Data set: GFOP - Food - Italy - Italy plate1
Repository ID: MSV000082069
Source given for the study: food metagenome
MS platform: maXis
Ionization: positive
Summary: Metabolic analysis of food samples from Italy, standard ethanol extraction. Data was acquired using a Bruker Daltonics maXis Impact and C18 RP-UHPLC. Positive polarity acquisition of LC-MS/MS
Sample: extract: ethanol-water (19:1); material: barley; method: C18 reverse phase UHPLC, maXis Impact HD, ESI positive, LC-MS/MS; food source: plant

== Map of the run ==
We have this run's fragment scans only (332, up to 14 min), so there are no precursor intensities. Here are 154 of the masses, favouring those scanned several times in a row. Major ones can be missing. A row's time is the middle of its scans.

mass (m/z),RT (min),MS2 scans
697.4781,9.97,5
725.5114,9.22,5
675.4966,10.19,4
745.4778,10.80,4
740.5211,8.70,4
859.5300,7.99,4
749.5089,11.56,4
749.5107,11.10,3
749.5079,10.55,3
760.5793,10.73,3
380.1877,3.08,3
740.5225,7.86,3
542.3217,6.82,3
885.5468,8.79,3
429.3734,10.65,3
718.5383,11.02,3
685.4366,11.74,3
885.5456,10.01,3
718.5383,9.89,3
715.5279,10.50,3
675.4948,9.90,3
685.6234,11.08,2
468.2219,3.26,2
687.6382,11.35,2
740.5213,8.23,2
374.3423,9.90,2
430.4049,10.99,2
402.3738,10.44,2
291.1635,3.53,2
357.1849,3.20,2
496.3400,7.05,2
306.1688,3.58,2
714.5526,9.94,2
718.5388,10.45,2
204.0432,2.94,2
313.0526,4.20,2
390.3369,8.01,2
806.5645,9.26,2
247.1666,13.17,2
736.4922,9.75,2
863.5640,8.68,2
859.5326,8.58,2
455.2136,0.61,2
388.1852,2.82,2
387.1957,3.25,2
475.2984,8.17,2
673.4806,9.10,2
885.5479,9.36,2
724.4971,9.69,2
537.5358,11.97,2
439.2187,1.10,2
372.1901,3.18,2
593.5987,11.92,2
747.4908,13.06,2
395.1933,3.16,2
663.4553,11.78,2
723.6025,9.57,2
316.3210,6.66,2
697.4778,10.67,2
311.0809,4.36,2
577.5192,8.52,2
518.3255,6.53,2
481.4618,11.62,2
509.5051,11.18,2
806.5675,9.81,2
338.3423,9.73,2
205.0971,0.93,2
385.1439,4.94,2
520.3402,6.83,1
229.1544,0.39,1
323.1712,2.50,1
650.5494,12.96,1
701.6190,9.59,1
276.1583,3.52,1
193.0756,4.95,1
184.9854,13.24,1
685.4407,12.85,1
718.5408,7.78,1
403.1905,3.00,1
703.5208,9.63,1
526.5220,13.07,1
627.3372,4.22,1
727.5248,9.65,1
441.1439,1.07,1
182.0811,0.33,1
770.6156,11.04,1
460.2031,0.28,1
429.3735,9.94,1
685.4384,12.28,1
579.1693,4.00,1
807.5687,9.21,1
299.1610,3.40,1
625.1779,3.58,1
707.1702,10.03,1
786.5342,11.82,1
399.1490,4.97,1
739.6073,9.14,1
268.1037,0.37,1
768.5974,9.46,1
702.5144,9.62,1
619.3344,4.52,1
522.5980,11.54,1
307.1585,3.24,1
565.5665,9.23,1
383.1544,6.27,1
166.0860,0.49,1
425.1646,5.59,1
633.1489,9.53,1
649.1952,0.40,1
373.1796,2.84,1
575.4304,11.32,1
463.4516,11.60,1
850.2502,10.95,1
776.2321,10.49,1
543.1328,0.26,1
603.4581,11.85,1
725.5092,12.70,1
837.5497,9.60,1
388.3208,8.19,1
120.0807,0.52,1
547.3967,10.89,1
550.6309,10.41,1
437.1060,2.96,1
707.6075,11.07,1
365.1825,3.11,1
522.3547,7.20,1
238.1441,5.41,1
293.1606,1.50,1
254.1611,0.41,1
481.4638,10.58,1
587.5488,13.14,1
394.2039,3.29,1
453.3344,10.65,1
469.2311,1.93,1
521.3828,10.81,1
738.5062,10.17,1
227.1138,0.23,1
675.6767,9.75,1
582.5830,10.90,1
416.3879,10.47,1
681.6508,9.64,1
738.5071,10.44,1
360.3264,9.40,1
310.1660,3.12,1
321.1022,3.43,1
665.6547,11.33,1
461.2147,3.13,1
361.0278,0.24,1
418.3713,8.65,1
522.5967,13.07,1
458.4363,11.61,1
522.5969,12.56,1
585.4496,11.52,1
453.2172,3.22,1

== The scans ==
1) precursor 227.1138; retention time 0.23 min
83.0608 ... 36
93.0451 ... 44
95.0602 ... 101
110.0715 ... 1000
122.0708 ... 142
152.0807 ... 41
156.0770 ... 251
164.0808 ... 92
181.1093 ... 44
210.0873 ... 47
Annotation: Putatively Carnosine (C9H14N4O3, [M+H]+): NCCC(O)=NC(Cc1cnc[nH]1)C(=O)O Stereochemistry is not determined. Class: Peptidomimetics.
Peaks:
- m/z 210.0873 C9H12N3O3+
- m/z 181.1093 C8H13N4O+
- m/z 156.0770 C6H10N3O2+
- m/z 122.0708 C6H8N3+
- m/z 110.0715 C5H8N3+ histidine immonium
- m/z 95.0602 C5H7N2+
- m/z 93.0451 C5H5N2+
- m/z 83.0608 C4H7N2+ (*Cc1cnc[nH]1)

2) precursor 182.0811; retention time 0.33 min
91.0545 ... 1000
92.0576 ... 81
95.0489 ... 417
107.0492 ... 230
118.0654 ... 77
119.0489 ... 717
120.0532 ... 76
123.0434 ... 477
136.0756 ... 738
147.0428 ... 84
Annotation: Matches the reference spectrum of Tyrosine. Formula C9H11NO3, ion [M+H]+, structure NC(Cc1ccc(O)cc1)C(=O)O. Compound class: Organic acids and derivatives / Carboxylic acids and derivatives.
Peaks:
- m/z 136.0756 C8H10NO+ tyrosine immonium
- m/z 123.0434 C7H7O2+
- m/z 119.0489 C8H7O+
- m/z 118.0654 C8H8N+
- m/z 107.0492 C7H7O+ hydroxybenzyl
- m/z 95.0489 C6H7O+ (*c1ccc(O)cc1)
- m/z 91.0545 C7H7+ benzyl/tropylium

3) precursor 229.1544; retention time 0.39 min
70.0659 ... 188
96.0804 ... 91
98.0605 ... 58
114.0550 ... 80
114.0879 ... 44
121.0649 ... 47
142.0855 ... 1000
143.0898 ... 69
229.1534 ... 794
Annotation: [M]+ of C11H21N2O3; best candidate, uncertain: Tmap, CC(C(=O)N1CCCC1C(=O)[O-])[N+](C)(C)C. Estimated probability 0.67.
Peaks:
- m/z 229.1534 C11H21N2O3+ precursor
- m/z 142.0855 C7H12NO2+
- m/z 121.0649 C8H9O+
- m/z 114.0550 C5H8NO2+
- m/z 98.0605 C5H8NO+
- m/z 96.0804 C6H10N+
- m/z 70.0659 C4H8N+
Candidates, with the chance of each:
- Tmap, CC(C(=O)N1CCCC1C(=O)[O-])[N+](C)(C)C as [M]+ (0.67)
- C[N+](C)(C)CCC(=O)N1CCCC1C(=O)O as [M]+ (in silico) (0.03)
- something else (0.30)

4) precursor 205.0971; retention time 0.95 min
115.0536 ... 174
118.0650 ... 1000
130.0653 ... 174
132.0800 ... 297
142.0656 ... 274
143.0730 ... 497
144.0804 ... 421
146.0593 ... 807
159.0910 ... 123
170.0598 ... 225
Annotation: [M+H]+ of Tryptophan (C11H12N2O2); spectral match. NC(Cc1c[nH]c2ccccc12)C(=O)O No standard was run, so an isomer is possible. Class: Organoheterocyclic compounds / Indoles and derivatives.
Peaks:
- m/z 170.0598 C11H8NO+
- m/z 159.0910 C10H11N2+ tryptophan immonium
- m/z 146.0593 C9H8NO+
- m/z 144.0804 C10H10N+
- m/z 143.0730 C10H9N+•
- m/z 142.0656 C10H8N+
- m/z 132.0800 C9H10N+ (*Cc1c[nH]c2ccccc12)
- m/z 130.0653 C9H8N+ indolylmethyl (quinolinium)
- m/z 118.0650 C8H8N+ (*c1c[nH]c2ccccc12)
- m/z 115.0536 C9H7+

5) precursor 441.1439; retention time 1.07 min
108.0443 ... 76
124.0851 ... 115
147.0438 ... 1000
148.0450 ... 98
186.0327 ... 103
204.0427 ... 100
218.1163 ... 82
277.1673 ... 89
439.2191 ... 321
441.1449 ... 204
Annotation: [M+H]+ of C18H24N4O7S; best candidate, uncertain: Cc1cc(C)nc(NS(=O)(=O)c2ccc(NC3OC(CO)C(O)C(O)C3O)cc2)n1. A better scan would help confirm this. Estimated probability 0.70.
Peaks:
- m/z 441.1449 C18H25N4O7S+ precursor
- m/z 186.0327 C6H8N3O2S+
- m/z 147.0438 C9H7O2+
- m/z 108.0443 C6H6NO+
Candidates for C18H24N4O7S [M+H]+, with the chance of each:
- Cc1cc(C)nc(NS(=O)(=O)c2ccc(NC3OC(CO)C(O)C(O)C3O)cc2)n1 (0.70)
- something else (0.30)

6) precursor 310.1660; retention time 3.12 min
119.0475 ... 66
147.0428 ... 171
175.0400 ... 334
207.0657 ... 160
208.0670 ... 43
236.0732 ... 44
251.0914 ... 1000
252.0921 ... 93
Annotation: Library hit: Sinapine; C16H24NO5; [M]+; COc1cc(C=CC(=O)OCC[N+](C)(C)C)cc(OC)c1O.
Peaks:
- m/z 251.0914 C13H15O5+ (*CCOC(=O)C=Cc1cc(OC)c(O)c(OC)c1)
- m/z 207.0657 C11H11O4+ (*C(=O)C=Cc1cc(OC)c(O)c(OC)c1)

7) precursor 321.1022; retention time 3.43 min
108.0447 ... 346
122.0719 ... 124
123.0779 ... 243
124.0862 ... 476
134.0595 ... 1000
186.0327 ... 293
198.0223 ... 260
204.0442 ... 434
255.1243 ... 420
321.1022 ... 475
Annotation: [M+H]+ of N4-Acetylsulfamethazine (C14H16N4O3S); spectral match. CC(=O)Nc1ccc(S(=O)(=O)Nc2nc(C)cc(C)n2)cc1.
Peaks:
- m/z 321.1022 C14H17N4O3S+ precursor
- m/z 255.1243 C14H15N4O+
- m/z 204.0442 C6H10N3O3S+
- m/z 198.0223 C8H8NO3S+ (*S(=O)(=O)c1ccc(NC(C)=O)cc1)
- m/z 186.0327 C6H8N3O2S+ (*S(=O)(=O)Nc1nc(C)cc(C)n1)
- m/z 134.0595 C8H8NO+ (*c1ccc(NC(C)=O)cc1)
- m/z 124.0862 C6H10N3+ (*Nc1nc(C)cc(C)n1)
- m/z 122.0719 C6H8N3+ (*Nc1nc(C)cc(C)n1)
- m/z 108.0447 C6H6NO+

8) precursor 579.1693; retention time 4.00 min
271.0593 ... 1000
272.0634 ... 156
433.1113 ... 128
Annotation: [M+H]+ of C27H30O14; a weak lead is Isorhoifolin, CC1OC(OCC2OC(Oc3cc(O)c4c(=O)cc(-c5ccc(O)cc5)oc4c3)C(O)C(O)C2O)C(O)C(O)C1O or something close to it. Estimated probability 0.67.
Peaks:
- m/z 433.1113 C21H21O10+
- m/z 271.0593 C15H11O5+

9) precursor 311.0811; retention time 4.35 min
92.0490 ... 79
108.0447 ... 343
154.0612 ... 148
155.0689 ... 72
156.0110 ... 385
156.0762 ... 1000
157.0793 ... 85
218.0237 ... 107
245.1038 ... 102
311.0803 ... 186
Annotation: [M+H]+ of C12H14N4O4S, probably Sulfadimethoxine, COc1cc(NS(=O)(=O)c2ccc(N)cc2)nc(OC)n1. Estimated probability 0.79. Likely class: Benzene and substituted derivatives.
Peaks:
- m/z 311.0803 C12H15N4O4S+ precursor
- m/z 245.1038 C12H13N4O2+
- m/z 218.0237 C6H8N3O4S+ (*S(=O)(=O)Nc1cc(OC)nc(OC)n1)
- m/z 156.0762 C6H10N3O2+ (*Nc1cc(OC)nc(OC)n1)
- m/z 156.0110 C6H6NO2S+ (*S(=O)(=O)c1ccc(N)cc1)
- m/z 154.0612 C6H8N3O2+ (*Nc1cc(OC)nc(OC)n1)
- m/z 108.0447 C6H6NO+
- m/z 92.0490 C6H6N+ (*c1ccc(N)cc1)
Candidates for C12H14N4O4S [M+H]+, with the chance of each:
- Sulfadimethoxine, COc1cc(NS(=O)(=O)c2ccc(N)cc2)nc(OC)n1 (0.79)
- sulphamoprine, COc1cc(OC)nc(NS(=O)(=O)c2ccc(N)cc2)n1 (0.09)
- Sulfadoxine, COc1ncnc(NS(=O)(=O)c2ccc(N)cc2)c1OC (0.05)
- something else (0.07)

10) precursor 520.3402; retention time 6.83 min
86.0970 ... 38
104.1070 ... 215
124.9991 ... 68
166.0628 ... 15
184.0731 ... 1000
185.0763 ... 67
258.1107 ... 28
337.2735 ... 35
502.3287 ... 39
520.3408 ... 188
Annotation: Level 3: LPC 18:2 | C26H50NO7P | [M+H]+.
Peaks:
- m/z 520.3408 C26H51NO7P+ precursor
- m/z 184.0731 C5H15NO4P+
- m/z 124.9991 C2H6O4P+
- m/z 104.1070 C5H14NO+

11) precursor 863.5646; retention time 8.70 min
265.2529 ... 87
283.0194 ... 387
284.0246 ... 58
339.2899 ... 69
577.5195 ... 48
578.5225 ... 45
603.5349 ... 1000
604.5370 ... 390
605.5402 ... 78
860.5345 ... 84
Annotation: Probably PI 36:2, C45H83O13P, as [M+H]+. This ion alone may not settle the call. Estimated probability 0.90.
Peaks:
- m/z 603.5349 C39H71O4+
- m/z 577.5195 C37H69O4+
- m/z 339.2899 C21H39O3+
- m/z 265.2529 C18H33O+

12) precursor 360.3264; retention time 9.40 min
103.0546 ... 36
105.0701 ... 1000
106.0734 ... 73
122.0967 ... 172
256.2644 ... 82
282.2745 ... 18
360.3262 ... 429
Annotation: [M+H]+ of C16 0 N-Acyl 2-phenylethylamine (C24H41NO); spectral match. CCCCCCCCCCCCCCCC(=O)NCCc1ccccc1 The spectrum does not place double bonds or branches.
Peaks:
- m/z 360.3262 C24H42NO+ precursor
- m/z 256.2644 C16H34NO+
- m/z 122.0967 C8H12N+
- m/z 105.0701 C8H9+
- m/z 103.0546 C8H7+

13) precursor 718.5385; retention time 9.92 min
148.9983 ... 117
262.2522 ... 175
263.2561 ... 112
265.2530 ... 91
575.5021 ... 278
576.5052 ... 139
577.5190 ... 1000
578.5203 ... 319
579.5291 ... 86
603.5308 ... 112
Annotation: Level 3: PE 34:1 | C39H76NO8P | [M+H]+.
Peaks:
- m/z 577.5190 C37H69O4+
- m/z 575.5021 C37H67O4+
- m/z 265.2530 C18H33O+
- m/z 262.2522 C18H32N+

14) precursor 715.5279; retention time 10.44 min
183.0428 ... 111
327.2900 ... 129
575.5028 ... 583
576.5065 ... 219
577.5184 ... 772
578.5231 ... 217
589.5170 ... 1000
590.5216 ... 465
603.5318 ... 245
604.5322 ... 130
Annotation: [M+H]+ of C40H75O8P; a weak lead is CCCCCC=CCC=CCCCCCCCC(=O)OC(COC(=O)CCCCCCCCCCCCCCCC)COP(=O)(O)OCC or something close to it. Estimated probability 0.63. Likely class: Glycerophospholipids.
Peaks:
- m/z 603.5318 C39H71O4+
- m/z 589.5170 C38H69O4+
- m/z 577.5184 C37H69O4+
- m/z 575.5028 C37H67O4+
- m/z 327.2900 C20H39O3+
- m/z 183.0428 C5H12O5P+

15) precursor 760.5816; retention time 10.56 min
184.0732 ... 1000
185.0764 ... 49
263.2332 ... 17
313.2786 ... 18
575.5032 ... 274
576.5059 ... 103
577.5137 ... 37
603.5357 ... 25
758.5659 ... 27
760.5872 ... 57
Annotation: phosphatidylcholine; PC 34:1; C42H82NO8P; [M+H]+. Only the total of carbons and double bonds is known.
Peaks:
- m/z 760.5872 C42H83NO8P+ precursor
- m/z 575.5032 C37H67O4+
- m/z 184.0732 C5H15NO4P+

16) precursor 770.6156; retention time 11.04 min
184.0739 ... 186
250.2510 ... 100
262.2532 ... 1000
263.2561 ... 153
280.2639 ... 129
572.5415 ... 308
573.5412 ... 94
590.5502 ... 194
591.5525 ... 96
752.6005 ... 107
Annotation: [M+H]+ of HexCer 38:2;O3, C44H83NO9. Estimated probability 0.98.
Peaks:
- m/z 752.6005 C44H82NO8+
- m/z 590.5502 C38H72NO3+
- m/z 573.5412 C42H69+
- m/z 572.5415 C38H70NO2+
- m/z 280.2639 C18H34NO+
- m/z 262.2532 C18H32N+

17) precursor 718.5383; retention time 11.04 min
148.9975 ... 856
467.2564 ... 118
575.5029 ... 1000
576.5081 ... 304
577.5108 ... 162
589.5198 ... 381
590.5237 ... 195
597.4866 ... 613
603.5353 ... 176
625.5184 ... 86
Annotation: [M+NH4]+ of C39H73O8P; a weak lead is 1-palmitoyl-2-linoleoyl-glycero-3-phosphoethanol, CCCCCC=CCC=CCCCCCCCC(=O)OC(COC(=O)CCCCCCCCCCCCCCC)COP(=O)(O)OCC or something close to it. Estimated probability 0.56. Likely class: Glycerophospholipids.
Peaks:
- m/z 625.5184 C34H74O7P+
- m/z 597.4866 C32H70O7P+
- m/z 590.5237 C38H70O4+•
- m/z 589.5198 C38H69O4+
- m/z 575.5029 C37H67O4+

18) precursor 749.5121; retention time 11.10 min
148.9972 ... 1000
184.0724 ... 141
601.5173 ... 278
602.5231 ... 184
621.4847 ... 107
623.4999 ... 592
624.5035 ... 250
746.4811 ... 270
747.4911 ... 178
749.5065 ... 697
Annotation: [M+Na]+ of C41H75O8P; a weak lead is CCCCCC=CCC=CCCCCCCCC(=O)OC(COC(=O)CCCCCCCC=CCCCCCCCC)COP(=O)(O)OCC or something close to it. Estimated probability 0.51. Likely class: Glycerophospholipids.
Peaks:
- m/z 749.5065 C41H75NaO8P+ precursor
- m/z 148.9972 C2H7NaO4P+

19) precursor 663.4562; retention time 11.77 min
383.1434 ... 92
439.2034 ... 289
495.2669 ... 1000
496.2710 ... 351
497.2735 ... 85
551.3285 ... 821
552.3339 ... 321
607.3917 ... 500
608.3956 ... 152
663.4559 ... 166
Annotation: [M+H]+, C42H63O4P, c1cc(OP(=O)(Oc2ccc(C(C)(C)C)cc2C(C)(C)C)Oc2ccc(C(C)(C)C)cc2C(C)(C)C)c(C(C)(C)C)cc1C(C)(C)C, Tris(2,4-di-tert-butylphenyl)phosphate [level 2] Regioisomers cannot be ruled out by MS2. Belongs to Organic phosphoric acids and derivatives.
Peaks:
- m/z 663.4559 C42H64O4P+ precursor
- m/z 607.3917 C38H56O4P+
- m/z 551.3285 C34H48O4P+
- m/z 495.2669 C30H40O4P+
- m/z 439.2034 C26H32O4P+

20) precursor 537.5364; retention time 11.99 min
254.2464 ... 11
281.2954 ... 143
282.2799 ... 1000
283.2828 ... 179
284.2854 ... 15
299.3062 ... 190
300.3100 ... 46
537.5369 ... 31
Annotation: [M+H]+ of C34H68N2O2; a weak lead is N-[2-(hexadecanoylamino)ethyl]hexadecanamide, CCCCCCCCCCCCCCCC(=O)NCCNC(=O)CCCCCCCCCCCCCCC or something close to it. Estimated probability 0.68.
Peaks:
- m/z 537.5369 C34H69N2O2+ precursor
- m/z 299.3062 C18H39N2O+
- m/z 282.2799 C18H36NO+
- m/z 281.2954 C18H37N2+

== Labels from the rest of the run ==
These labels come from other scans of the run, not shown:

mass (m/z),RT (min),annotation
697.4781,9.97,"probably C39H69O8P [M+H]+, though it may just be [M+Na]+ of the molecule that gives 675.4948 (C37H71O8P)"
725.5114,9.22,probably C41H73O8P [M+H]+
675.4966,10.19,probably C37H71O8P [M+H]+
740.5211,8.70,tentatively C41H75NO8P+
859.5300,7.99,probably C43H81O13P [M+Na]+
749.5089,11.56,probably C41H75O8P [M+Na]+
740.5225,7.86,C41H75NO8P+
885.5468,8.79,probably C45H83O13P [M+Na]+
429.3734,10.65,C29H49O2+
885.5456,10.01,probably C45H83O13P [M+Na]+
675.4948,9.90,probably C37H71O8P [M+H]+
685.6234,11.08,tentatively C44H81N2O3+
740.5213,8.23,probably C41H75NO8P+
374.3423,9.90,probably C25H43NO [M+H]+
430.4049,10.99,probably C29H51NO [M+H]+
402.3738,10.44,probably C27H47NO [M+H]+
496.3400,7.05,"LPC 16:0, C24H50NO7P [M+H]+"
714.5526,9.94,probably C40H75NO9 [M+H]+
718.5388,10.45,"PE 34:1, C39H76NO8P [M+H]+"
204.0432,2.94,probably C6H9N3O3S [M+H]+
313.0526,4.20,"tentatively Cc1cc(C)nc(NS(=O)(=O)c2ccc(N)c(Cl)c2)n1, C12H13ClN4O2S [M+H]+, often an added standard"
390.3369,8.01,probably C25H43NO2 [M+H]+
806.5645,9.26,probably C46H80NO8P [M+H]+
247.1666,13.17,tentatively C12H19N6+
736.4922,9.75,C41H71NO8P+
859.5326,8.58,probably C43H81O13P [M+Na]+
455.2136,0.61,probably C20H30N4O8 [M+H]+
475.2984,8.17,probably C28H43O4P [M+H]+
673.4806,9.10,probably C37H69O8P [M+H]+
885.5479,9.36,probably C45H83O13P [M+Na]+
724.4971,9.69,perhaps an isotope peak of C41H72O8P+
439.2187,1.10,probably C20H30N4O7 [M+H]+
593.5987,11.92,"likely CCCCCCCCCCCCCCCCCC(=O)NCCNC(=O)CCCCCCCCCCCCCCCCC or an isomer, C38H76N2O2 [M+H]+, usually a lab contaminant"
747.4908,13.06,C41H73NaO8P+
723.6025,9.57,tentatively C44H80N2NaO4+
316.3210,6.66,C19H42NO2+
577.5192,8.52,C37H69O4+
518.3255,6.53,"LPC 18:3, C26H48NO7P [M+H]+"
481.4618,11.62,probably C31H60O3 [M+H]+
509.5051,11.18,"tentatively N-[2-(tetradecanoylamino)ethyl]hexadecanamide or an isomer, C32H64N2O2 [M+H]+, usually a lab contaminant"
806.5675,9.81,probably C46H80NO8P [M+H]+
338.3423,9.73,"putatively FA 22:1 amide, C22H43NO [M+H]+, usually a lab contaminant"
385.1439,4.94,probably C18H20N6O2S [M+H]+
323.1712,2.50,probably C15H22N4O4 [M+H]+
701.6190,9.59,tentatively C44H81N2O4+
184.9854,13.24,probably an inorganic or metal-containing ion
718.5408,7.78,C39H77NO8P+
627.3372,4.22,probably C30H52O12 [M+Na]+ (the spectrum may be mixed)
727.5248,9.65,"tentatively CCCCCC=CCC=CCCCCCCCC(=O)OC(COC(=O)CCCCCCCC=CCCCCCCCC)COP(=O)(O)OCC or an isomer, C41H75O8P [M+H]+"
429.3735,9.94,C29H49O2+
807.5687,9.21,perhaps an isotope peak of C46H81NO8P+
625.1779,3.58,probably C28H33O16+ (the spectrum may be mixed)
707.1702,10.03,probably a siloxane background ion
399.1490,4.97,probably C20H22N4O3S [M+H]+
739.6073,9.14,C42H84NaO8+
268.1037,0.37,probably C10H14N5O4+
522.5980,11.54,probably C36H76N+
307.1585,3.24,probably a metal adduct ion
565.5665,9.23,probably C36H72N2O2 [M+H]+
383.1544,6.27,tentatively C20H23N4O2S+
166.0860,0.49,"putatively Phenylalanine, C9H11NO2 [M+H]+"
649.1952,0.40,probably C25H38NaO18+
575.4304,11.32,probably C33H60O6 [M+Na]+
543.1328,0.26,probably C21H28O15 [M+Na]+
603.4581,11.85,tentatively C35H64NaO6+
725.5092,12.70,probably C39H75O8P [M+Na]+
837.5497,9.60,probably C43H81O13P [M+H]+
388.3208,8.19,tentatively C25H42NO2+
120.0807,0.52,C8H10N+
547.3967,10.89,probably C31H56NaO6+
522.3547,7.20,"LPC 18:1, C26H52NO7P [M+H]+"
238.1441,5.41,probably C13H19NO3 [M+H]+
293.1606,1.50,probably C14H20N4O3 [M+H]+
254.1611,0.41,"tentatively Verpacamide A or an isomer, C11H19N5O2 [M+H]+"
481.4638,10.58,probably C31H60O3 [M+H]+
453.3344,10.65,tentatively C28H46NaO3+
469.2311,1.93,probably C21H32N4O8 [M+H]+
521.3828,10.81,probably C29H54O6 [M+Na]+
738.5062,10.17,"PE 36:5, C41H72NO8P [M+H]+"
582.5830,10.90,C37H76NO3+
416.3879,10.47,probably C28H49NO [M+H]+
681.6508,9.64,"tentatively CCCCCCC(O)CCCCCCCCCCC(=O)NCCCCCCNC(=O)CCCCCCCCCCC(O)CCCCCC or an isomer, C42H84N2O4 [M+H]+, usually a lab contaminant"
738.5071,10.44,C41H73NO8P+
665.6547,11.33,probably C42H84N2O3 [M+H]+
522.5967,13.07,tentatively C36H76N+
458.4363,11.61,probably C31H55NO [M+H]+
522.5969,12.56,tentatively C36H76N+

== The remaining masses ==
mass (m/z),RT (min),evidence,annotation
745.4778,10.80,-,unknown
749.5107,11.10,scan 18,"tentatively CCCCCC=CCC=CCCCCCCCC(=O)OC(COC(=O)CCCCCCCC=CCCCCCCCC)COP(=O)(O)OCC or an isomer, C41H75O8P [M+Na]+"
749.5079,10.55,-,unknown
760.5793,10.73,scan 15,"PC 34:1, C42H82NO8P [M+H]+"
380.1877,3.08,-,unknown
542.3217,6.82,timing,probably [M+Na]+ of the molecule that gives 520.3402 (LPC 18:2)
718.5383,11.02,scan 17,"tentatively 1-palmitoyl-2-linoleoyl-glycero-3-phosphoethanol or an isomer, C39H73O8P [M+NH4]+"
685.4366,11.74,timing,"probably [M+Na]+ of the molecule that gives 663.4553 (putatively Tris(2,4-di-tert-butylphenyl)phosphate), usually a lab contaminant"
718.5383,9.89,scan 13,"PE 34:1, C39H76NO8P [M+H]+"
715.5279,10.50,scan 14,"tentatively CCCCCC=CCC=CCCCCCCCC(=O)OC(COC(=O)CCCCCCCCCCCCCCCC)COP(=O)(O)OCC or an isomer, C40H75O8P [M+H]+"
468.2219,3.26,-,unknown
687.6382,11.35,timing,probably [M+Na]+ of the molecule that gives 665.6547 (C42H84N2O3)
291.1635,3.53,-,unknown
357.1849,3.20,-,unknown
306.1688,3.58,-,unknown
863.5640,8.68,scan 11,"likely PI 36:2, C45H83O13P [M+H]+"
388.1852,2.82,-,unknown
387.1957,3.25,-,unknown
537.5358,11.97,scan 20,"tentatively N-[2-(hexadecanoylamino)ethyl]hexadecanamide or an isomer, C34H68N2O2 [M+H]+, usually a lab contaminant"
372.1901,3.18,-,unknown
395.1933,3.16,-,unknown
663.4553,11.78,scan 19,"putatively Tris(2,4-di-tert-butylphenyl)phosphate, C42H63O4P [M+H]+, usually a lab contaminant"
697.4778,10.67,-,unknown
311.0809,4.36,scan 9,"likely Sulfadimethoxine, C12H14N4O4S [M+H]+, often an added standard"
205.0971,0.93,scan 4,"putatively Tryptophan, C11H12N2O2 [M+H]+"
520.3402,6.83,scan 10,"LPC 18:2, C26H50NO7P [M+H]+"
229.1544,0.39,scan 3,"tentatively Tmap, C11H21N2O3 [M]+"
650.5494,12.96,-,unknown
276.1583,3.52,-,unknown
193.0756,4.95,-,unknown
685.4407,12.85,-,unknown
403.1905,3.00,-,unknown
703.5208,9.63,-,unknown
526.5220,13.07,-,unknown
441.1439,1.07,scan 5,"tentatively Cc1cc(C)nc(NS(=O)(=O)c2ccc(NC3OC(CO)C(O)C(O)C3O)cc2)n1, C18H24N4O7S [M+H]+"
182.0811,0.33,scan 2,"putatively Tyrosine, C9H11NO3 [M+H]+"
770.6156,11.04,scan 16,"HexCer 38:2;O3, C44H83NO9 [M+H]+"
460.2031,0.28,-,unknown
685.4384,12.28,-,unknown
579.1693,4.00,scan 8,"tentatively Isorhoifolin or an isomer, C27H30O14 [M+H]+"
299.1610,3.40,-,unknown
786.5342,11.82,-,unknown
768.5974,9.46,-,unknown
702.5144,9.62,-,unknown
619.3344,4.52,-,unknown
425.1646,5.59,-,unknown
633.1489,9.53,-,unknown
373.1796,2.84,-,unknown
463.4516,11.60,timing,probably [M+H-H2O]+ of the molecule that gives 481.4618 (C31H60O3)
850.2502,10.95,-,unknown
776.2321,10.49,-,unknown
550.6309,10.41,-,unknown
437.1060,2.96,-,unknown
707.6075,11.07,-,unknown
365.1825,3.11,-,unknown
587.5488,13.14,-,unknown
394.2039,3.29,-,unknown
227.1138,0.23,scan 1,"putatively Carnosine, C9H14N4O3 [M+H]+"
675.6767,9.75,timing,"probably [2M+H]+ of the molecule that gives 338.3423 (putatively FA 22:1 amide), usually a lab contaminant"
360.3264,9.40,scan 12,"putatively C16 0 N-Acyl 2-phenylethylamine or an isomer, C24H41NO [M+H]+"
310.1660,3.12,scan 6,"putatively Sinapine, C16H24NO5 [M]+"
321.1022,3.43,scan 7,"putatively N4-Acetylsulfamethazine, C14H16N4O3S [M+H]+"
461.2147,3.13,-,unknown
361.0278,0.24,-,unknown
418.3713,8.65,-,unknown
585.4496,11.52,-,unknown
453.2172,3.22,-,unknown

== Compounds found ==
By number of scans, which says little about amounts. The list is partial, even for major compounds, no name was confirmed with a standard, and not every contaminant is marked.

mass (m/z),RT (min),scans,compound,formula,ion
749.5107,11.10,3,tentatively CCCCCC=CCC=CCCCCCCCC(=O)OC(COC(=O)CCCCCCCC=CCCCCCCCC)COP(=O)(O)OCC or an isomer,C41H75O8P,[M+Na]+
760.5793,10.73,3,PC 34:1,C42H82NO8P,[M+H]+
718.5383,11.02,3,tentatively 1-palmitoyl-2-linoleoyl-glycero-3-phosphoethanol or an isomer,C39H73O8P,[M+NH4]+
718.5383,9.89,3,PE 34:1,C39H76NO8P,[M+H]+
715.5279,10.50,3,tentatively CCCCCC=CCC=CCCCCCCCC(=O)OC(COC(=O)CCCCCCCCCCCCCCCC)COP(=O)(O)OCC or an isomer,C40H75O8P,[M+H]+
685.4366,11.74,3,"putatively Tris(2,4-di-tert-butylphenyl)phosphate, usually a lab contaminant",C42H63O4P,probably [M+Na]+
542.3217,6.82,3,LPC 18:2,C26H50NO7P,probably [M+Na]+
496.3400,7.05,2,LPC 16:0,C24H50NO7P,[M+H]+
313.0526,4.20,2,"tentatively Cc1cc(C)nc(NS(=O)(=O)c2ccc(N)c(Cl)c2)n1, often an added standard",C12H13ClN4O2S,[M+H]+
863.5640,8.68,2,likely PI 36:2,C45H83O13P,[M+H]+
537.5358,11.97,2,"tentatively N-[2-(hexadecanoylamino)ethyl]hexadecanamide or an isomer, usually a lab contaminant",C34H68N2O2,[M+H]+
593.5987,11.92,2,"likely CCCCCCCCCCCCCCCCCC(=O)NCCNC(=O)CCCCCCCCCCCCCCCCC or an isomer, usually a lab contaminant",C38H76N2O2,[M+H]+
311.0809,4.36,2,"likely Sulfadimethoxine, often an added standard",C12H14N4O4S,[M+H]+
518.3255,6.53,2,LPC 18:3,C26H48NO7P,[M+H]+
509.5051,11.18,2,"tentatively N-[2-(tetradecanoylamino)ethyl]hexadecanamide or an isomer, usually a lab contaminant",C32H64N2O2,[M+H]+
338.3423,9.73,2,"putatively FA 22:1 amide, usually a lab contaminant",C22H43NO,[M+H]+
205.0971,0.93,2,putatively Tryptophan,C11H12N2O2,[M+H]+
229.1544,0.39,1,tentatively Tmap,C11H21N2O3,[M]+
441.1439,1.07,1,tentatively Cc1cc(C)nc(NS(=O)(=O)c2ccc(NC3OC(CO)C(O)C(O)C3O)cc2)n1,C18H24N4O7S,[M+H]+
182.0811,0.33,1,putatively Tyrosine,C9H11NO3,[M+H]+
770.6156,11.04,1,HexCer 38:2;O3,C44H83NO9,[M+H]+
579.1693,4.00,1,tentatively Isorhoifolin or an isomer,C27H30O14,[M+H]+
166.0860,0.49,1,putatively Phenylalanine,C9H11NO2,[M+H]+
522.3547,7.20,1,LPC 18:1,C26H52NO7P,[M+H]+
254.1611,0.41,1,tentatively Verpacamide A or an isomer,C11H19N5O2,[M+H]+
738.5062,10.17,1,PE 36:5,C41H72NO8P,[M+H]+
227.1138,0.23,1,putatively Carnosine,C9H14N4O3,[M+H]+
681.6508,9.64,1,"tentatively CCCCCCC(O)CCCCCCCCCCC(=O)NCCCCCCNC(=O)CCCCCCCCCCC(O)CCCCCC or an isomer, usually a lab contaminant",C42H84N2O4,[M+H]+
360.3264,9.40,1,putatively C16 0 N-Acyl 2-phenylethylamine or an isomer,C24H41NO,[M+H]+
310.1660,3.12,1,putatively Sinapine,C16H24NO5,[M]+
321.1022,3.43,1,putatively N4-Acetylsulfamethazine,C14H16N4O3S,[M+H]+